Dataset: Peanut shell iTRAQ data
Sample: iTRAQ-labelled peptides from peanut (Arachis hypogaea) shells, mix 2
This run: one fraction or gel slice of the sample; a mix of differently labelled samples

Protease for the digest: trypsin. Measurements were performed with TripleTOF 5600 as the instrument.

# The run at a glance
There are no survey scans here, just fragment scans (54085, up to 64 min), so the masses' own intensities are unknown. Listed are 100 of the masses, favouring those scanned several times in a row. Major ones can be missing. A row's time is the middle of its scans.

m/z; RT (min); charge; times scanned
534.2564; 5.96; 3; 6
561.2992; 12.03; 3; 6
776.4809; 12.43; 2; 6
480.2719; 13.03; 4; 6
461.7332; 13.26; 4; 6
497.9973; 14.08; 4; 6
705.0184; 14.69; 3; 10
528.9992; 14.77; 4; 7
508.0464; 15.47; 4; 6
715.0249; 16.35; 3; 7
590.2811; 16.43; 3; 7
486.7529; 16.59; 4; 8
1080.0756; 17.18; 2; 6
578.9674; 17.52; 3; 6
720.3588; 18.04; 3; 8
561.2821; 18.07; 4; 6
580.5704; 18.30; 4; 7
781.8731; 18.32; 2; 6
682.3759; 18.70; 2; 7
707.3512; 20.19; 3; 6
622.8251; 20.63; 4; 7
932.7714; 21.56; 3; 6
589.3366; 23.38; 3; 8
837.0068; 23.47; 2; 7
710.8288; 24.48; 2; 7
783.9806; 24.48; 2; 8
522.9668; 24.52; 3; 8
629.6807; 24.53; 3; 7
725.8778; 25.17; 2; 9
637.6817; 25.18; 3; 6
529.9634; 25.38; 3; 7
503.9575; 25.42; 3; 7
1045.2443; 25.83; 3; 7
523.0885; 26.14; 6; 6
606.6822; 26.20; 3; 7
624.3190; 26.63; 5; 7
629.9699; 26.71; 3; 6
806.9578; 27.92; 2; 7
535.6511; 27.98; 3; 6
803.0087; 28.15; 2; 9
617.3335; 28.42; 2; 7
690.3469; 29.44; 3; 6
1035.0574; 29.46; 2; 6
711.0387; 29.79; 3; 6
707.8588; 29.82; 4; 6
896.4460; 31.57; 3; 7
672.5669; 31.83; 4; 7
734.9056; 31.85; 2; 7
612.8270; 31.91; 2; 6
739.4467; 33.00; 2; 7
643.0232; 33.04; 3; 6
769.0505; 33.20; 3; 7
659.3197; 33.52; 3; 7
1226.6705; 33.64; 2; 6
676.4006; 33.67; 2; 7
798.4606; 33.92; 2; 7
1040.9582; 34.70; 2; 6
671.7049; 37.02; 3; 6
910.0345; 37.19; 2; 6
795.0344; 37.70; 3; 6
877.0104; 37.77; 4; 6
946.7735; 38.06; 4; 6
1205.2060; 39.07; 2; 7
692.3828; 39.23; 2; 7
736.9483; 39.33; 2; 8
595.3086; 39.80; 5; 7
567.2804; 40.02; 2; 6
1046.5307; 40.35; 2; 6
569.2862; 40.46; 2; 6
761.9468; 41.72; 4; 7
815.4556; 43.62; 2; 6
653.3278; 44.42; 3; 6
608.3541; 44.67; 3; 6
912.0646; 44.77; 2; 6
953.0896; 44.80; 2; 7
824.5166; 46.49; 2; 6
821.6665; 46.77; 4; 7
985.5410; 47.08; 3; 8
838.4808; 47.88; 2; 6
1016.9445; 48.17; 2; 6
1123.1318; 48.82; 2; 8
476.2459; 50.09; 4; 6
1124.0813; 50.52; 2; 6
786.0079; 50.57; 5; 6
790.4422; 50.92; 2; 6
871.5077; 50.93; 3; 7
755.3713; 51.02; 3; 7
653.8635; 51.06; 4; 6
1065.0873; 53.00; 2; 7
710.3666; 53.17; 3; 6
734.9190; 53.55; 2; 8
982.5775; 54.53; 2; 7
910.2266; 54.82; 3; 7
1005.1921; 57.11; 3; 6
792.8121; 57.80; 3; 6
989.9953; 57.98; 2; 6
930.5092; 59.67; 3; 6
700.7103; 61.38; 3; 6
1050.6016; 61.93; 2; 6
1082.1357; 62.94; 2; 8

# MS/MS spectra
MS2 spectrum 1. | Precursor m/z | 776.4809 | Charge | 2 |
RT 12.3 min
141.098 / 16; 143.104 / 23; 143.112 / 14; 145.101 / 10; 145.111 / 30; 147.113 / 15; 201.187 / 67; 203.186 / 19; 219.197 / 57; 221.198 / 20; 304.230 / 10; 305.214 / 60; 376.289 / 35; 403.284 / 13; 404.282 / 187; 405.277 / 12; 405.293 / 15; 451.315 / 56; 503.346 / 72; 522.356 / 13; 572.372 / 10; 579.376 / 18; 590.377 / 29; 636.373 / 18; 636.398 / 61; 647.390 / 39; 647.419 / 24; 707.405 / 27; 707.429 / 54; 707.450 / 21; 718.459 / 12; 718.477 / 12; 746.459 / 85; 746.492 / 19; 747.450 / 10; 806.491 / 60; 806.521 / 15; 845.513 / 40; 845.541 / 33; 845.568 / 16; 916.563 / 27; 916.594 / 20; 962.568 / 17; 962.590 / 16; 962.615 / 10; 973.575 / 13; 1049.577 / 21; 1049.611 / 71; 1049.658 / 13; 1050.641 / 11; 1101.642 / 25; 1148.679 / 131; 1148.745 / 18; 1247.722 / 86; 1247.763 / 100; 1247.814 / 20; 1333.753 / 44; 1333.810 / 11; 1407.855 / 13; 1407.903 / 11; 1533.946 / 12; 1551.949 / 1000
Candidates:
  (itraq8)-VVSGVVAGGAK(itraq8) (confidence 99%)
Marked peaks: a1 376.29; b1 404.28; y1 451.32; b2 503.35; y2 522.36; b3-H2O 572.37; y3 579.38; b3 590.38; y4 636.40; b4 647.39; y5 707.43; b5 746.46; y6 806.49; b6 845.54; b7 916.56; y8 962.59; b8 973.58; y9 1049.61; b10 1101.64; y10 1148.68; precursor 1551.95

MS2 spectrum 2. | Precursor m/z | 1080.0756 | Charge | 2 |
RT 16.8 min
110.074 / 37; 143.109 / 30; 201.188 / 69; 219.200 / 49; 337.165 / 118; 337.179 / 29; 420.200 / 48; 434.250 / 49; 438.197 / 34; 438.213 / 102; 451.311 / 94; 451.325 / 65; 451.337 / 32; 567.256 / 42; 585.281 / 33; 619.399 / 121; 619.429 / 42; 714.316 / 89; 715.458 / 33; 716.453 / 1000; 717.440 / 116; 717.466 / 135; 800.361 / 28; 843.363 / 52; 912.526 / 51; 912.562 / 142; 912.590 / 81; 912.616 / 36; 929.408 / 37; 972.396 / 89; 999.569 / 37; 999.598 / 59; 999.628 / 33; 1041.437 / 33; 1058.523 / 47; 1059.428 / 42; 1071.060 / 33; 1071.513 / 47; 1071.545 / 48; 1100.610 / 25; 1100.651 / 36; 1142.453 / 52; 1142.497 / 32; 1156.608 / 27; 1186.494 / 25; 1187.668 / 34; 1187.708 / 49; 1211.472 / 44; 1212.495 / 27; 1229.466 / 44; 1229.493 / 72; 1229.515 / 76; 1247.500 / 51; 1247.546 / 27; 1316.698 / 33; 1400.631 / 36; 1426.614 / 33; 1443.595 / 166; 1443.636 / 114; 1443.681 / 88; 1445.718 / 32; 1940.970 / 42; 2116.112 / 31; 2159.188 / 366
Candidates:
  (itraq8)-EFAGSFVNVSHTQK(itraq8) (confidence 60%)
Marked peaks: b1 434.25; y1 451.33; y7-NH3 1100.61; b8 1156.61

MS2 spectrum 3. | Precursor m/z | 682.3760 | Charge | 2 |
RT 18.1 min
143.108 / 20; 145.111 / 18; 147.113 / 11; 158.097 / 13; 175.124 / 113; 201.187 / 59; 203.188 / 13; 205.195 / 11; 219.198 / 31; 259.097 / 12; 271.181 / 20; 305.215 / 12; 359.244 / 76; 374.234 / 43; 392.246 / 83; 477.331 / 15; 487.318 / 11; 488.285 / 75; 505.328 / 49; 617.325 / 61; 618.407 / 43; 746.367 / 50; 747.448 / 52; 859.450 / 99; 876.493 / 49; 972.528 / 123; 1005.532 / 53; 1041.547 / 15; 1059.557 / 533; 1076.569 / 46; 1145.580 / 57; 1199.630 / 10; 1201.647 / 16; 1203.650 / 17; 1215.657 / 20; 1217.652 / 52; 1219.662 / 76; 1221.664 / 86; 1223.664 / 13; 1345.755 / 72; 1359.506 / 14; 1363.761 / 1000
Candidates:
  (itraq8)-SLLEEEAIR (confidence 99%)
Marked peaks: y2-NH3 271.18; y3 359.24; b1 392.25; a2 477.33; b2-H2O 487.32; y4 488.29; b2 505.33; y5 617.33; b3 618.41; y6 746.37; b4 747.45; y7 859.45; b5 876.49; y8 972.53; b6 1005.53; b7 1076.57; precursor 1363.76

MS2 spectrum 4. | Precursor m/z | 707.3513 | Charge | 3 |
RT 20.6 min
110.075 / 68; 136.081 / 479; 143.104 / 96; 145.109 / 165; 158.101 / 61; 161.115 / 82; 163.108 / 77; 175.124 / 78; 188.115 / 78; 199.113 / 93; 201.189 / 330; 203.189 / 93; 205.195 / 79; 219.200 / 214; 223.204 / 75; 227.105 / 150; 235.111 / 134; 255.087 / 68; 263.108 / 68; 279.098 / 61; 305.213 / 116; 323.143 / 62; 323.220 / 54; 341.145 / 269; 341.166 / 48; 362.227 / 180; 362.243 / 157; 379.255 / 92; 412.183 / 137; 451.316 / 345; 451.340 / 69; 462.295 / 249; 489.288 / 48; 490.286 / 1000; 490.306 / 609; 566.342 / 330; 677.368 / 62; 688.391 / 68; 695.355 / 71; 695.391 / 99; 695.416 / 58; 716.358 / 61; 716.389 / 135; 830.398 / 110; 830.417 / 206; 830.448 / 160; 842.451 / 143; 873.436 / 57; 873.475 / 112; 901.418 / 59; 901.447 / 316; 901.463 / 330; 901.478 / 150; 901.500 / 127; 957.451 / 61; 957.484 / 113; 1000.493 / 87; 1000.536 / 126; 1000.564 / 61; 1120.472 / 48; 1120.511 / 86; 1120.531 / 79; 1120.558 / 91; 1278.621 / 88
Candidates:
  (itraq8)-GQPENAVYDFEDK(itraq8) (confidence 99%)
Marked peaks: tag ion 305.21; PEN internal 341.15; b1 362.23; PENA internal 412.18; y1 451.32; a2 462.30; b2 490.29; y2 566.34; y3-H2O 677.37; a4 688.39; y3 695.39; b4 716.39; b5 830.42; y4 842.45; b6 901.46; y5 957.48; b7 1000.54; y6 1120.56; b9 1278.62

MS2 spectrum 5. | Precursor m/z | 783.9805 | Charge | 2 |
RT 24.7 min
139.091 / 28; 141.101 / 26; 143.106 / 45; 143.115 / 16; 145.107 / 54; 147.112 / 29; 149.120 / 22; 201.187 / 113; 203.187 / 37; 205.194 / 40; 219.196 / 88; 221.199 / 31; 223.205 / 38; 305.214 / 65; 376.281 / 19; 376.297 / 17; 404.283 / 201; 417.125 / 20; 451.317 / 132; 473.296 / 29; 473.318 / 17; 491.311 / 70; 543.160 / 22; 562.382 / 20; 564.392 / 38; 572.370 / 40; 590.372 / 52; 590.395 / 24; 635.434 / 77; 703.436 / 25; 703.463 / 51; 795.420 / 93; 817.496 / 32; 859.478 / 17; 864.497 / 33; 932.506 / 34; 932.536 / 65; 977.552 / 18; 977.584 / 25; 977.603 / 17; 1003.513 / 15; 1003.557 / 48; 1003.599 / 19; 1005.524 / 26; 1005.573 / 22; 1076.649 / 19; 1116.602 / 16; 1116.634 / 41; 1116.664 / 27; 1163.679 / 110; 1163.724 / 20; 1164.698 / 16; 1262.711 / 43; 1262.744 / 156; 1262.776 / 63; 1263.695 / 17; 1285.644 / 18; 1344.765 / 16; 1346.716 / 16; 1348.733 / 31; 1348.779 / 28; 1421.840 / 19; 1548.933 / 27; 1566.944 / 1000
Candidates:
  (itraq8)-VSVLNDALK(itraq8) (confidence 99%)
Marked peaks: a1 376.28; b1 404.28; y1 451.32; b2-H2O 473.30; b2 491.31; a3 562.38; y2 564.39; b3-H2O 572.37; b3 590.37; y3 635.43; b4 703.46; b5 817.50; y5 864.50; b6 932.54; y6 977.58; b7 1003.56; y7 1076.65; b8 1116.66; y8 1163.68; precursor 1566.94

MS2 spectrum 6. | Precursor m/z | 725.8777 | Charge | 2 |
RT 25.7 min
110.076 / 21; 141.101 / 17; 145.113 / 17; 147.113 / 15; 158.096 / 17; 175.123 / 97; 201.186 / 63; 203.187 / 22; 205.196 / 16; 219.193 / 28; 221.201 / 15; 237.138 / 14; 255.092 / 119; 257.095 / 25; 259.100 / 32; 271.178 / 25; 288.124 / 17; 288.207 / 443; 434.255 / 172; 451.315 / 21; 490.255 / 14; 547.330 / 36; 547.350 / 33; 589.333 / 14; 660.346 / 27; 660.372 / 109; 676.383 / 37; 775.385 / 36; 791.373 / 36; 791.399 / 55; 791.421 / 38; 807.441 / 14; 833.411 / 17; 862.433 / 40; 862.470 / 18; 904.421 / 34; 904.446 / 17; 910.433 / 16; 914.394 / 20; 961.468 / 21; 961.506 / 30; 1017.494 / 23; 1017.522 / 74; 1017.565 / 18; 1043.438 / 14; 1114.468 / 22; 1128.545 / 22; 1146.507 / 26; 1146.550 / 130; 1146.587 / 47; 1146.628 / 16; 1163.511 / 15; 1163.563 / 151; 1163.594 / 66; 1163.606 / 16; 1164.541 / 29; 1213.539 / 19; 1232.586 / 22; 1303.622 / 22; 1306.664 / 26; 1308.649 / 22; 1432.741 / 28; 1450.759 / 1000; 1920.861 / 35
Candidates:
  (itraq8)-EIEDAVSDLR (confidence 99%)
Marked peaks: y1-NH3 158.10; y2-NH3 271.18; y2 288.21; b1 434.26; y4 490.26; b2 547.33; y5 589.33; y6 660.37; b3 676.38; y7 775.39; b4 791.40; b5 862.43; y8 904.45; b6 961.51; y9 1017.52; b8 1163.56; precursor 1450.76

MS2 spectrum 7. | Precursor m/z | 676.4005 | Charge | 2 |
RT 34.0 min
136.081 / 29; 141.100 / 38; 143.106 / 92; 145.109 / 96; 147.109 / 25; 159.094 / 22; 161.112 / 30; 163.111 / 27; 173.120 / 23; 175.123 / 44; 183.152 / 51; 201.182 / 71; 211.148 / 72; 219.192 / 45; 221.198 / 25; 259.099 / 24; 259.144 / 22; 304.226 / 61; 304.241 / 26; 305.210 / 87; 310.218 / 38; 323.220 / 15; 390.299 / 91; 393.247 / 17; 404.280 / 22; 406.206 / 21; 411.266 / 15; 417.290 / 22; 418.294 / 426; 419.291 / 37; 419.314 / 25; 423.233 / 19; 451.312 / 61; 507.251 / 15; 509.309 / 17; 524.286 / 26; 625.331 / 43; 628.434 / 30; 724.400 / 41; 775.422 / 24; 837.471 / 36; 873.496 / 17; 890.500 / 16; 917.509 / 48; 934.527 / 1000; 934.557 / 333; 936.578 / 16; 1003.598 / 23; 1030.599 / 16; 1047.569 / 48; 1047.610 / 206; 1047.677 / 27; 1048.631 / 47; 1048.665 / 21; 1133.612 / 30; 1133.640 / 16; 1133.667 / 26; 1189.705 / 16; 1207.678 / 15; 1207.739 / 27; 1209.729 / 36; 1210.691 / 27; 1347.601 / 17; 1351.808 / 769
Candidates:
  (itraq8)-LPLVTTFTR (confidence 99%)
Marked peaks: y2-NH3 259.14; tag ion 305.21; a1 390.30; y3-NH3 406.21; b1 418.29; y3 423.23; y4-NH3 507.25; y4 524.29; y5 625.33; b3 628.43; y6 724.40; y7 837.47; y8-NH3 917.51; y8 934.53

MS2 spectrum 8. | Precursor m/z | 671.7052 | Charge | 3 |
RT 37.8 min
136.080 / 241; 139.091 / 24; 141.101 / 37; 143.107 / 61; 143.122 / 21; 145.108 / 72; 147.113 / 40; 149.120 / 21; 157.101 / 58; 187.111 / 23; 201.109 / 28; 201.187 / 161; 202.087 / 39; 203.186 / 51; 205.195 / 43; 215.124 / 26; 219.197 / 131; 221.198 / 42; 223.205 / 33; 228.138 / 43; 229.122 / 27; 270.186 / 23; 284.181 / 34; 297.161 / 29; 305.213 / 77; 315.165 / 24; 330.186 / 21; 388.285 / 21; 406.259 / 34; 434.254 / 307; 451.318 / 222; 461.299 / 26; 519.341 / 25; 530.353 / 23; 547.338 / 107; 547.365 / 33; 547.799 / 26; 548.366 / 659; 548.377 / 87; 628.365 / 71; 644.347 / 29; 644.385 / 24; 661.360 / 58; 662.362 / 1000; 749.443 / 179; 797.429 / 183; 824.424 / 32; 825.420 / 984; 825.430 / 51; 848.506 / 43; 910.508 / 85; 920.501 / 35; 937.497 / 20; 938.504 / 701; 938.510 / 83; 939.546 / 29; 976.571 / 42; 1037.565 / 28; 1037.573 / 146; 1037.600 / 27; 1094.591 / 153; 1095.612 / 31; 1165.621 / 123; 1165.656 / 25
Candidates:
  (itraq8)-ELDYLVGAVSNPK(itraq8) (confidence 99%)
Marked peaks: tag ion 305.21; GAVS internal 315.17; a1 406.26; b1 434.25; y1 451.32; a2 519.34; b2 547.34; y2 548.37; b3-H2O 644.35; b3 662.36; y4 749.44; a4 797.43; b4 825.43; y5 848.51; b5-H2O 920.50; b5 938.51; y7 976.57; b6 1037.57; b7 1094.59; b8 1165.66

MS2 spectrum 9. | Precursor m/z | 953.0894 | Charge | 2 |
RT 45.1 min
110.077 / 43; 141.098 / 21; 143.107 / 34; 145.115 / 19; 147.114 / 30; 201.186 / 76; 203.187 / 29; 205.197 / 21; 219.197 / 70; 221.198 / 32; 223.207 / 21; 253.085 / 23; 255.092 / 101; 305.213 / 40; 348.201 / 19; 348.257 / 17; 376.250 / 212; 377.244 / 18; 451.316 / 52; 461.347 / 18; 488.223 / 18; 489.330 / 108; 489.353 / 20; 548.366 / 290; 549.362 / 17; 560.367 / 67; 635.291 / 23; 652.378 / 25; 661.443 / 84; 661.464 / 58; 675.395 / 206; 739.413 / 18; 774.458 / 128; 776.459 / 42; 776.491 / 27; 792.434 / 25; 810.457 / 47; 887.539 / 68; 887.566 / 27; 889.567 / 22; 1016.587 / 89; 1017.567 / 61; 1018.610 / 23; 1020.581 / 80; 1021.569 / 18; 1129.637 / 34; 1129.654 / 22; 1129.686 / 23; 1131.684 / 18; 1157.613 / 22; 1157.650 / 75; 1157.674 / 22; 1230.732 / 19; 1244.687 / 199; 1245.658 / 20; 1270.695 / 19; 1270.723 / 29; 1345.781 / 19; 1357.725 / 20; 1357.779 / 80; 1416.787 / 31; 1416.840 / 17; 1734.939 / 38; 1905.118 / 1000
Candidates:
  (itraq8)-ALADVLEIDLPK(itraq8) (confidence 99%)
Marked peaks: tag ion 305.21; a1 348.26; b1 376.25; y1 451.32; a2 461.35; b2 489.33; y2 548.37; b3 560.37; y3 661.46; b4 675.40; b5 774.46; y4 776.49; b6 887.54; y5 889.57; b7 1016.59; y6 1018.61; b8 1129.69; y7 1131.68; y8 1230.73; b9 1244.69; y9 1345.78; b10 1357.78; y10 1416.84

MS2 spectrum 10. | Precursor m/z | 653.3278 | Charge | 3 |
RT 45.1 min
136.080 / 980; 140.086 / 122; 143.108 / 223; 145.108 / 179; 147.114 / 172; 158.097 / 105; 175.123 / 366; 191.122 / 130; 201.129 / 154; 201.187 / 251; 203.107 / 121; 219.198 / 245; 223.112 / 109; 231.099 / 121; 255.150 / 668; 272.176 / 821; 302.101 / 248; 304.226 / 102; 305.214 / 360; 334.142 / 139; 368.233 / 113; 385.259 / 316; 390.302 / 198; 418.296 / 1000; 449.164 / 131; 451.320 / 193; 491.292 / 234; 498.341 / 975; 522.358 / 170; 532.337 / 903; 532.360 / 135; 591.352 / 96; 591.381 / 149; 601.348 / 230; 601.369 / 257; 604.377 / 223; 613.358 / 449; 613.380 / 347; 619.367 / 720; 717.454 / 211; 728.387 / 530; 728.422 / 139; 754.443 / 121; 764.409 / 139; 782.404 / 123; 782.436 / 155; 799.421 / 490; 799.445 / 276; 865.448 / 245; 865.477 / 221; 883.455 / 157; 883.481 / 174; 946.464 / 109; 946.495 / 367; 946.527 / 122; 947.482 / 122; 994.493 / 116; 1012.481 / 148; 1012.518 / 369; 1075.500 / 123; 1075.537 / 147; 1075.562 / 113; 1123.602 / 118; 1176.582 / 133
Candidates:
  (itraq8)-INSYTEFADDILPR (confidence 99%)
Marked peaks: TE internal 231.10; y2-NH3 255.15; y2 272.18; tag ion 305.21; y3-NH3 368.23; y3 385.26; a1 390.30; b1 418.30; FADD internal 449.16; y4 498.34; b2 532.34; a3 591.38; b3-H2O 601.37; y5 613.36; b3 619.37; y6 728.39; y7-NH3 782.40; b4 782.44; y7 799.42; b5-H2O 865.48; b5 883.48; y8 946.50; b6 1012.52; y9 1075.54; y10 1176.58

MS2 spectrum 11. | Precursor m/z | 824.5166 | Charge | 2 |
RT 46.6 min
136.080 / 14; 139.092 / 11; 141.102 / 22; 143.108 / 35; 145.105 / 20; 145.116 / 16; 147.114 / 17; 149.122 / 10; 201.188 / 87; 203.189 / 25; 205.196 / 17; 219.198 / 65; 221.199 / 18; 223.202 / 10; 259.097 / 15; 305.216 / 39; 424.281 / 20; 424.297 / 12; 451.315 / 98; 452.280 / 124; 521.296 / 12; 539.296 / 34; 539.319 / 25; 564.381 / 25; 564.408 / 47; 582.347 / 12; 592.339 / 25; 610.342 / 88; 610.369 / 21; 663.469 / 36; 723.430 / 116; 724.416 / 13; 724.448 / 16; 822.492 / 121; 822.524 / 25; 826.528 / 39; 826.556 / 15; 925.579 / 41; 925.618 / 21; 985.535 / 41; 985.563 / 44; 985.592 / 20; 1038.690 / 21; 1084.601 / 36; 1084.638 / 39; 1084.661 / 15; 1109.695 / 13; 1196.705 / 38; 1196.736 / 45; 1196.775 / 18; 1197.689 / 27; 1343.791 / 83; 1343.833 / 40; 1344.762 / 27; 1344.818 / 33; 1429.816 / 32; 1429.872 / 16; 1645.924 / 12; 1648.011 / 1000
Candidates:
  (itraq8)-FSAIVYVLK(itraq8) (confidence 99%)
Marked peaks: a1 424.28; y1 451.32; b1 452.28; b2-H2O 521.30; b2 539.32; y2 564.41; a3 582.35; b3-H2O 592.34; b3 610.34; y3 663.47; b4 723.43; b5 822.49; y4 826.53; y5 925.62; b6 985.56; y6 1038.69; b7 1084.64; y8 1196.78

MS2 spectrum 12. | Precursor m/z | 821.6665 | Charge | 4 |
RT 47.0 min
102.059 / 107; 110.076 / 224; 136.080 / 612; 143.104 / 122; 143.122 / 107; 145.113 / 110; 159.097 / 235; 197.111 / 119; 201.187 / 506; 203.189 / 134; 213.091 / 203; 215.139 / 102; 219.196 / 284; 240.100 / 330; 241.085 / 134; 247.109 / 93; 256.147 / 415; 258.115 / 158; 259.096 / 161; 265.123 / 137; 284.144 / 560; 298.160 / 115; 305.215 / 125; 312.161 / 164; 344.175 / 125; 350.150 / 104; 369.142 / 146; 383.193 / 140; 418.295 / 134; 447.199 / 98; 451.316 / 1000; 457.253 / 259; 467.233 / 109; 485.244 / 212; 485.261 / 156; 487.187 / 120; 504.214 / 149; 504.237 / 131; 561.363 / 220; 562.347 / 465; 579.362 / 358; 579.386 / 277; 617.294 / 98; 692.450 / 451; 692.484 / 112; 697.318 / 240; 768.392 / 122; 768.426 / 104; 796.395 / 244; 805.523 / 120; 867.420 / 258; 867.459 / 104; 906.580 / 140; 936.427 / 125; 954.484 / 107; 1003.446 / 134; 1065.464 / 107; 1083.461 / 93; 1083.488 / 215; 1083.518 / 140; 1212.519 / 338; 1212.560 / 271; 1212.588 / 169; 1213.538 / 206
Candidates:
  IFSHPDVASEEPWYGIEQEYTLLQK(itraq8) (confidence 90%)
Marked peaks: PDVA internal 383.19; PWY internal 447.20; y1 451.32; a4 457.25; b4-H2O 467.23; b4 485.24; y2-H2O 561.36; y2-NH3 562.35; y2 579.39; y3 692.45; b6 697.32; b7 796.40; b8 867.42; y5 906.58; b9 954.48; b10 1083.52; b11 1212.56

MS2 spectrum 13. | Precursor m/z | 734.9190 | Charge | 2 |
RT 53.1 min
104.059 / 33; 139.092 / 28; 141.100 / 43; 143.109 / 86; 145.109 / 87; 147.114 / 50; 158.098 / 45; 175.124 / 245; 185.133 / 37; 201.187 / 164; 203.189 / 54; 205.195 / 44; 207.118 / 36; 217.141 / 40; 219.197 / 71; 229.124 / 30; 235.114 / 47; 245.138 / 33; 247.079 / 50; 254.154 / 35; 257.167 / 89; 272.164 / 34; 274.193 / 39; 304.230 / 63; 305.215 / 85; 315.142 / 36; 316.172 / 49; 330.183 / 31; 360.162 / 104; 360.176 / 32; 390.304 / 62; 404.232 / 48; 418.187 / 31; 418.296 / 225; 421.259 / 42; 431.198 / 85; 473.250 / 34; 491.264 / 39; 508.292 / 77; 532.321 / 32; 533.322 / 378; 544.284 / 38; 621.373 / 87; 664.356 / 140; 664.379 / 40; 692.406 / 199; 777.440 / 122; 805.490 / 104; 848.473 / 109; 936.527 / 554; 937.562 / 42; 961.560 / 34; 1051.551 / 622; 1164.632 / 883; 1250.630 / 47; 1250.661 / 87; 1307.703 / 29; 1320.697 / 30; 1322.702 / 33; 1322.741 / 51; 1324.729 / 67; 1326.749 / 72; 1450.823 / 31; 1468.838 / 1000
Candidates:
  (itraq8)-IDMIALSFVR (confidence 99%)
Marked peaks: a1 390.30; y3-NH3 404.23; b1 418.30; y3 421.26; y4-NH3 491.26; y4 508.29; b2 533.32; y5 621.37; b3 664.36; y6 692.41; b4 777.44; y7 805.49; b5 848.47; y8 936.53; b6 961.56; y9 1051.55; precursor 1468.84

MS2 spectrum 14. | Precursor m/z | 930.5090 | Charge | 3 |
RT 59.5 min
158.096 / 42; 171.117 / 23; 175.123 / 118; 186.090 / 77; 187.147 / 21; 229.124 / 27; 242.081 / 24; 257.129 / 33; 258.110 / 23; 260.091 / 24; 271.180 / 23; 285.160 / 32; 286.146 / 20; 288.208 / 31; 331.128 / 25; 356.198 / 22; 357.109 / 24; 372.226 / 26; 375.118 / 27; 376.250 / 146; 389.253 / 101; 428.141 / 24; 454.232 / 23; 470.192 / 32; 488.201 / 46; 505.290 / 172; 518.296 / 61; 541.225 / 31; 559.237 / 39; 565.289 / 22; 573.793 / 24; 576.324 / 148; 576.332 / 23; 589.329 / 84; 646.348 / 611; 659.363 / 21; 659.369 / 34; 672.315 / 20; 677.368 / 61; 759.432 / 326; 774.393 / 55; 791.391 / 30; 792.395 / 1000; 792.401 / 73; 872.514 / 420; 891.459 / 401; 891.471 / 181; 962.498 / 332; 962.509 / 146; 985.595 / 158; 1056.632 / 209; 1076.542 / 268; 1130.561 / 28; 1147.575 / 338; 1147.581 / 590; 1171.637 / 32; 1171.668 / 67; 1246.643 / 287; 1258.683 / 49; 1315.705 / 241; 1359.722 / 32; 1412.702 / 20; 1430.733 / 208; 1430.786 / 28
Candidates:
  (itraq8)-AEATDVANAVLDGSDAILLGAETLR (confidence 99%)
Marked peaks: y2-NH3 271.18; y2 288.21; y3-NH3 372.23; b1 376.25; y3 389.25; b2 505.29; y4 518.30; b3 576.33; y5 589.33; y6 646.35; b4-H2O 659.37; b4 677.37; y7 759.43; b5-H2O 774.39; b5 792.40; y8 872.51; b6 891.47; b7 962.51; y9 985.60; y10 1056.63; b8 1076.54; b9-NH3 1130.56; b9 1147.58; y11 1171.67; b10 1246.64; y12 1258.68; y13 1315.71; b11 1359.72; y14-H2O 1412.70; y14 1430.73

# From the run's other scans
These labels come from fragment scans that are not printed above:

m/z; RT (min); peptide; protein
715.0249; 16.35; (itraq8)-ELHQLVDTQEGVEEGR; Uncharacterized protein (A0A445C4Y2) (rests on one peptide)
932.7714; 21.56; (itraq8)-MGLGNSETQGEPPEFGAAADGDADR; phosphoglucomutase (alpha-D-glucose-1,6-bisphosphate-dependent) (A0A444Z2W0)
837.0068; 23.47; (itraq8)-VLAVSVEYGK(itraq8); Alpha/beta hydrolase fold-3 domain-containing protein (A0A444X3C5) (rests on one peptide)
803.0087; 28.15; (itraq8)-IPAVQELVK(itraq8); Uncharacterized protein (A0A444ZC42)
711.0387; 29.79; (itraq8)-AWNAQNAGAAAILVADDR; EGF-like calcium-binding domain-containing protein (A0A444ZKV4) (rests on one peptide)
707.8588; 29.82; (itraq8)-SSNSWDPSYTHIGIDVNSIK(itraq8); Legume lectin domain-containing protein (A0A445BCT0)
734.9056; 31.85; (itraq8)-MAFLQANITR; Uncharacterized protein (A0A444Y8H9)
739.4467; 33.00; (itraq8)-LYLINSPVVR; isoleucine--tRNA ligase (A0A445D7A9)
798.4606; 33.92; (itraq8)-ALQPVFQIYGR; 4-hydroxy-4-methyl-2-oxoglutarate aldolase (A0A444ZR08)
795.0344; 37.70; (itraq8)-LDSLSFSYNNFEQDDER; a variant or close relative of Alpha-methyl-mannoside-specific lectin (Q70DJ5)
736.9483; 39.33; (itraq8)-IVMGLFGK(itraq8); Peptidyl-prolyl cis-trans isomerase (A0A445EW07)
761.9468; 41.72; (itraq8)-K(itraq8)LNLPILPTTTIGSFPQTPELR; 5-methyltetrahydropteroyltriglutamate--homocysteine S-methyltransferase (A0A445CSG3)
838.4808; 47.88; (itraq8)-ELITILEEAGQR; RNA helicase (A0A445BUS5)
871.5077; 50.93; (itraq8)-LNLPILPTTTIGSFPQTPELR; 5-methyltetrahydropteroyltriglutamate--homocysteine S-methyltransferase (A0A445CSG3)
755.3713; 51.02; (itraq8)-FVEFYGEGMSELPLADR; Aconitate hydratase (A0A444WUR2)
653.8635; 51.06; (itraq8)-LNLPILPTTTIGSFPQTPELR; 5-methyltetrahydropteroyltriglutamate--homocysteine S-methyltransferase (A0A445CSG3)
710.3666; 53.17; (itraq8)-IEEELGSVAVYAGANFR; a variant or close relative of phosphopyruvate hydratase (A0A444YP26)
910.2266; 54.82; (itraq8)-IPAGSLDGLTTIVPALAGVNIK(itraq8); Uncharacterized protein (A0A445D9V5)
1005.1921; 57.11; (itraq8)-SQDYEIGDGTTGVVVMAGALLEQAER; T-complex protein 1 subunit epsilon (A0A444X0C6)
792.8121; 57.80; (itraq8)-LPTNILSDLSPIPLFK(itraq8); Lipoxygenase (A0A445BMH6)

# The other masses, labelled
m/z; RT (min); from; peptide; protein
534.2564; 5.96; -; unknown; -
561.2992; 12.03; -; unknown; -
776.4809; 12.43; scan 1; (itraq8)-VVSGVVAGGAK(itraq8); Uncharacterized protein (A0A6B9VBK0)
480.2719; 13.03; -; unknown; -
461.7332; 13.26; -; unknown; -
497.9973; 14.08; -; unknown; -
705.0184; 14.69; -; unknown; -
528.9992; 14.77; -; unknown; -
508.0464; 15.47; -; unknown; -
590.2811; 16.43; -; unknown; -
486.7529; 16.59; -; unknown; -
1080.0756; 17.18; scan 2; (itraq8)-EFAGSFVNVSHTQK(itraq8) (uncertain); Tyrosinase copper-binding domain-containing protein (A0A444ZWU6), if the peptide is right
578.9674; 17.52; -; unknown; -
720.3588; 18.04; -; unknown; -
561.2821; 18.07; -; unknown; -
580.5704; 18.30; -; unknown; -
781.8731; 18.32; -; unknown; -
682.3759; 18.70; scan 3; (itraq8)-SLLEEEAIR; Catalase (A0A445BRP0)
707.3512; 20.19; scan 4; (itraq8)-GQPENAVYDFEDK(itraq8); Serine hydroxymethyltransferase (A0A0A6ZDR9)
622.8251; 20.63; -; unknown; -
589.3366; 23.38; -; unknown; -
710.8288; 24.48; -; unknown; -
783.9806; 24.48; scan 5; (itraq8)-VSVLNDALK(itraq8); 30S ribosomal protein S8, chloroplastic (A0A444XVM3)
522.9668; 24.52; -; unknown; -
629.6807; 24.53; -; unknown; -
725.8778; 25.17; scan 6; (itraq8)-EIEDAVSDLR; a variant or close relative of Heat shock 70 kDa protein, mitochondrial (A0A445BAR6)
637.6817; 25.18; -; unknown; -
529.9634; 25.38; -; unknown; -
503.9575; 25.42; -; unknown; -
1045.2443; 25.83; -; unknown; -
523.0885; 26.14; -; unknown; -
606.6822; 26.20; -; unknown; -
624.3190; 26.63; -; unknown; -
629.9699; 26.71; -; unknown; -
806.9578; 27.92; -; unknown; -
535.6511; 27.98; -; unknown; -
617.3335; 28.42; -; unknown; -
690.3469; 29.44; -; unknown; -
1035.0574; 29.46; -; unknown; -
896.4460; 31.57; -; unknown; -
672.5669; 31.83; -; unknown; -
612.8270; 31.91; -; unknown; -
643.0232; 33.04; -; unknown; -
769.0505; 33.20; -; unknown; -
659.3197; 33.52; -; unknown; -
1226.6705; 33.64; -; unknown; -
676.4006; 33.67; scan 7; (itraq8)-LPLVTTFTR; Protein disulfide-isomerase (A0A444Y833)
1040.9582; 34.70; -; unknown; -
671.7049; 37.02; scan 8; (itraq8)-ELDYLVGAVSNPK(itraq8); Phosphoglycerate kinase (A0A444Y0J8)
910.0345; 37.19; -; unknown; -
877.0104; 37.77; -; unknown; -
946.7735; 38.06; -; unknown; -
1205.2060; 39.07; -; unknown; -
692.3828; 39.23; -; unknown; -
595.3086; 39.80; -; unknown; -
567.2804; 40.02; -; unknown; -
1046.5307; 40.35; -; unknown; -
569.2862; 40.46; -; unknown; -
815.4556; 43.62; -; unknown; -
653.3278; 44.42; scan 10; (itraq8)-INSYTEFADDILPR; 1,4-alpha-glucan-branching enzyme 1, chloroplastic/amyloplastic (A0A445CD40)
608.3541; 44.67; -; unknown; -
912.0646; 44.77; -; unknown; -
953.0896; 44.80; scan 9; (itraq8)-ALADVLEIDLPK(itraq8); Ornithine aminotransferase (A0A445DM37)
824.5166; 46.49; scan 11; (itraq8)-FSAIVYVLK(itraq8); Elongation factor Tu (A0A445AB33)
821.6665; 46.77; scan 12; IFSHPDVASEEPWYGIEQEYTLLQK(itraq8); Glutamine synthetase (A0A445D1F4)
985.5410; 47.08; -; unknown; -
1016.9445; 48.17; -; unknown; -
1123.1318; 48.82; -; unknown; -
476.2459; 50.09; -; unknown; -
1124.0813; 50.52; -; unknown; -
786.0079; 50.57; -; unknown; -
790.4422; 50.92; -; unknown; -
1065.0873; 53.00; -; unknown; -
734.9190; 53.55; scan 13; (itraq8)-IDMIALSFVR; Pyruvate kinase (A0A445DHF2)
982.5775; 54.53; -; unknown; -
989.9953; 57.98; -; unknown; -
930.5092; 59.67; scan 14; (itraq8)-AEATDVANAVLDGSDAILLGAETLR; Pyruvate kinase (A0A445E7K7)
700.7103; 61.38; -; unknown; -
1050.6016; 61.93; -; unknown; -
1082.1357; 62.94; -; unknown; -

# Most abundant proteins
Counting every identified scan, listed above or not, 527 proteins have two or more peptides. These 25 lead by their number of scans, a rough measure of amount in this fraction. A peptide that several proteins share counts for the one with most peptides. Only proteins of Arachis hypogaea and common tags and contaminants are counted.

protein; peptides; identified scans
Alpha-methyl-mannoside-specific lectin (Q70DJ5); 10; 209
Legume lectin domain-containing protein (Ahy_A09g041435, A0A445BCW5); 5; 122
Lectin (Ahy_B09g098987, A0A444XSL0); 10; 93
Legume lectin domain-containing protein (Ahy_A09g041438, A0A445BCR7); 5; 82
Glyceraldehyde-3-phosphate dehydrogenase (Ahy_A03g014022, A0A445DWQ9); 11; 81
phosphopyruvate hydratase (Ahy_B06g082926, A0A444YP26); 11; 74
Glyceraldehyde-3-phosphate dehydrogenase (F8UX79); 2; 56
Malate dehydrogenase (Ahy_A03g014799, A0A445DYK2); 4; 55
5-methyltetrahydropteroyltriglutamate--homocysteine S-methyltransferase (Ahy_A06g029153, A0A445CSG3); 9; 49
Uncharacterized protein (Ahy_A05g023646, A0A445D4P4); 3; 49
Ara h 8 allergen isoform (Ahy_Scaffold6g108211, B0YIU5); 4; 46
Phosphoglycerate kinase (Ahy_B08g090732, A0A444Y0J8); 7; 42
Glutamine synthetase (Ahy_A05g022752, A0A445D1F4); 6; 41
Triosephosphate isomerase (Ahy_B06g082725, A0A444YP41); 2; 39
Lipoxygenase (DS421_19g647410, A0A6B9V5K7); 12; 37
Uncharacterized protein (Ahy_B05g075272, A0A444Z0X7); 3; 37
Catalase (Ahy_A08g037744, A0A445BRP0); 6; 35
60S acidic ribosomal protein (Ahy_B05g078484, A0A444Z788); 2; 33
Isocitrate dehydrogenase [NADP] (Ahy_A07g032256, A0A444YCA5); 3; 31
Heat shock cognate 70 kDa protein (Ahy_B03g068396, A0A445A9Y6); 13; 30
Luminal-binding protein (Ahy_B03g064609, A0A444ZZY1); 4; 29
E1 ubiquitin-activating enzyme (Ahy_A07g032472, A0A445C6Y4); 12; 27
Vacuolar proton pump subunit B (Ahy_A09g041904, A0A445BE58); 9; 27
Uncharacterized protein (Ahy_B07g088881, A0A444YFP3); 5; 26
phosphoglucomutase (alpha-D-glucose-1,6-bisphosphate-dependent) (Ahy_A05g022320, A0A444Z2W0); 4; 26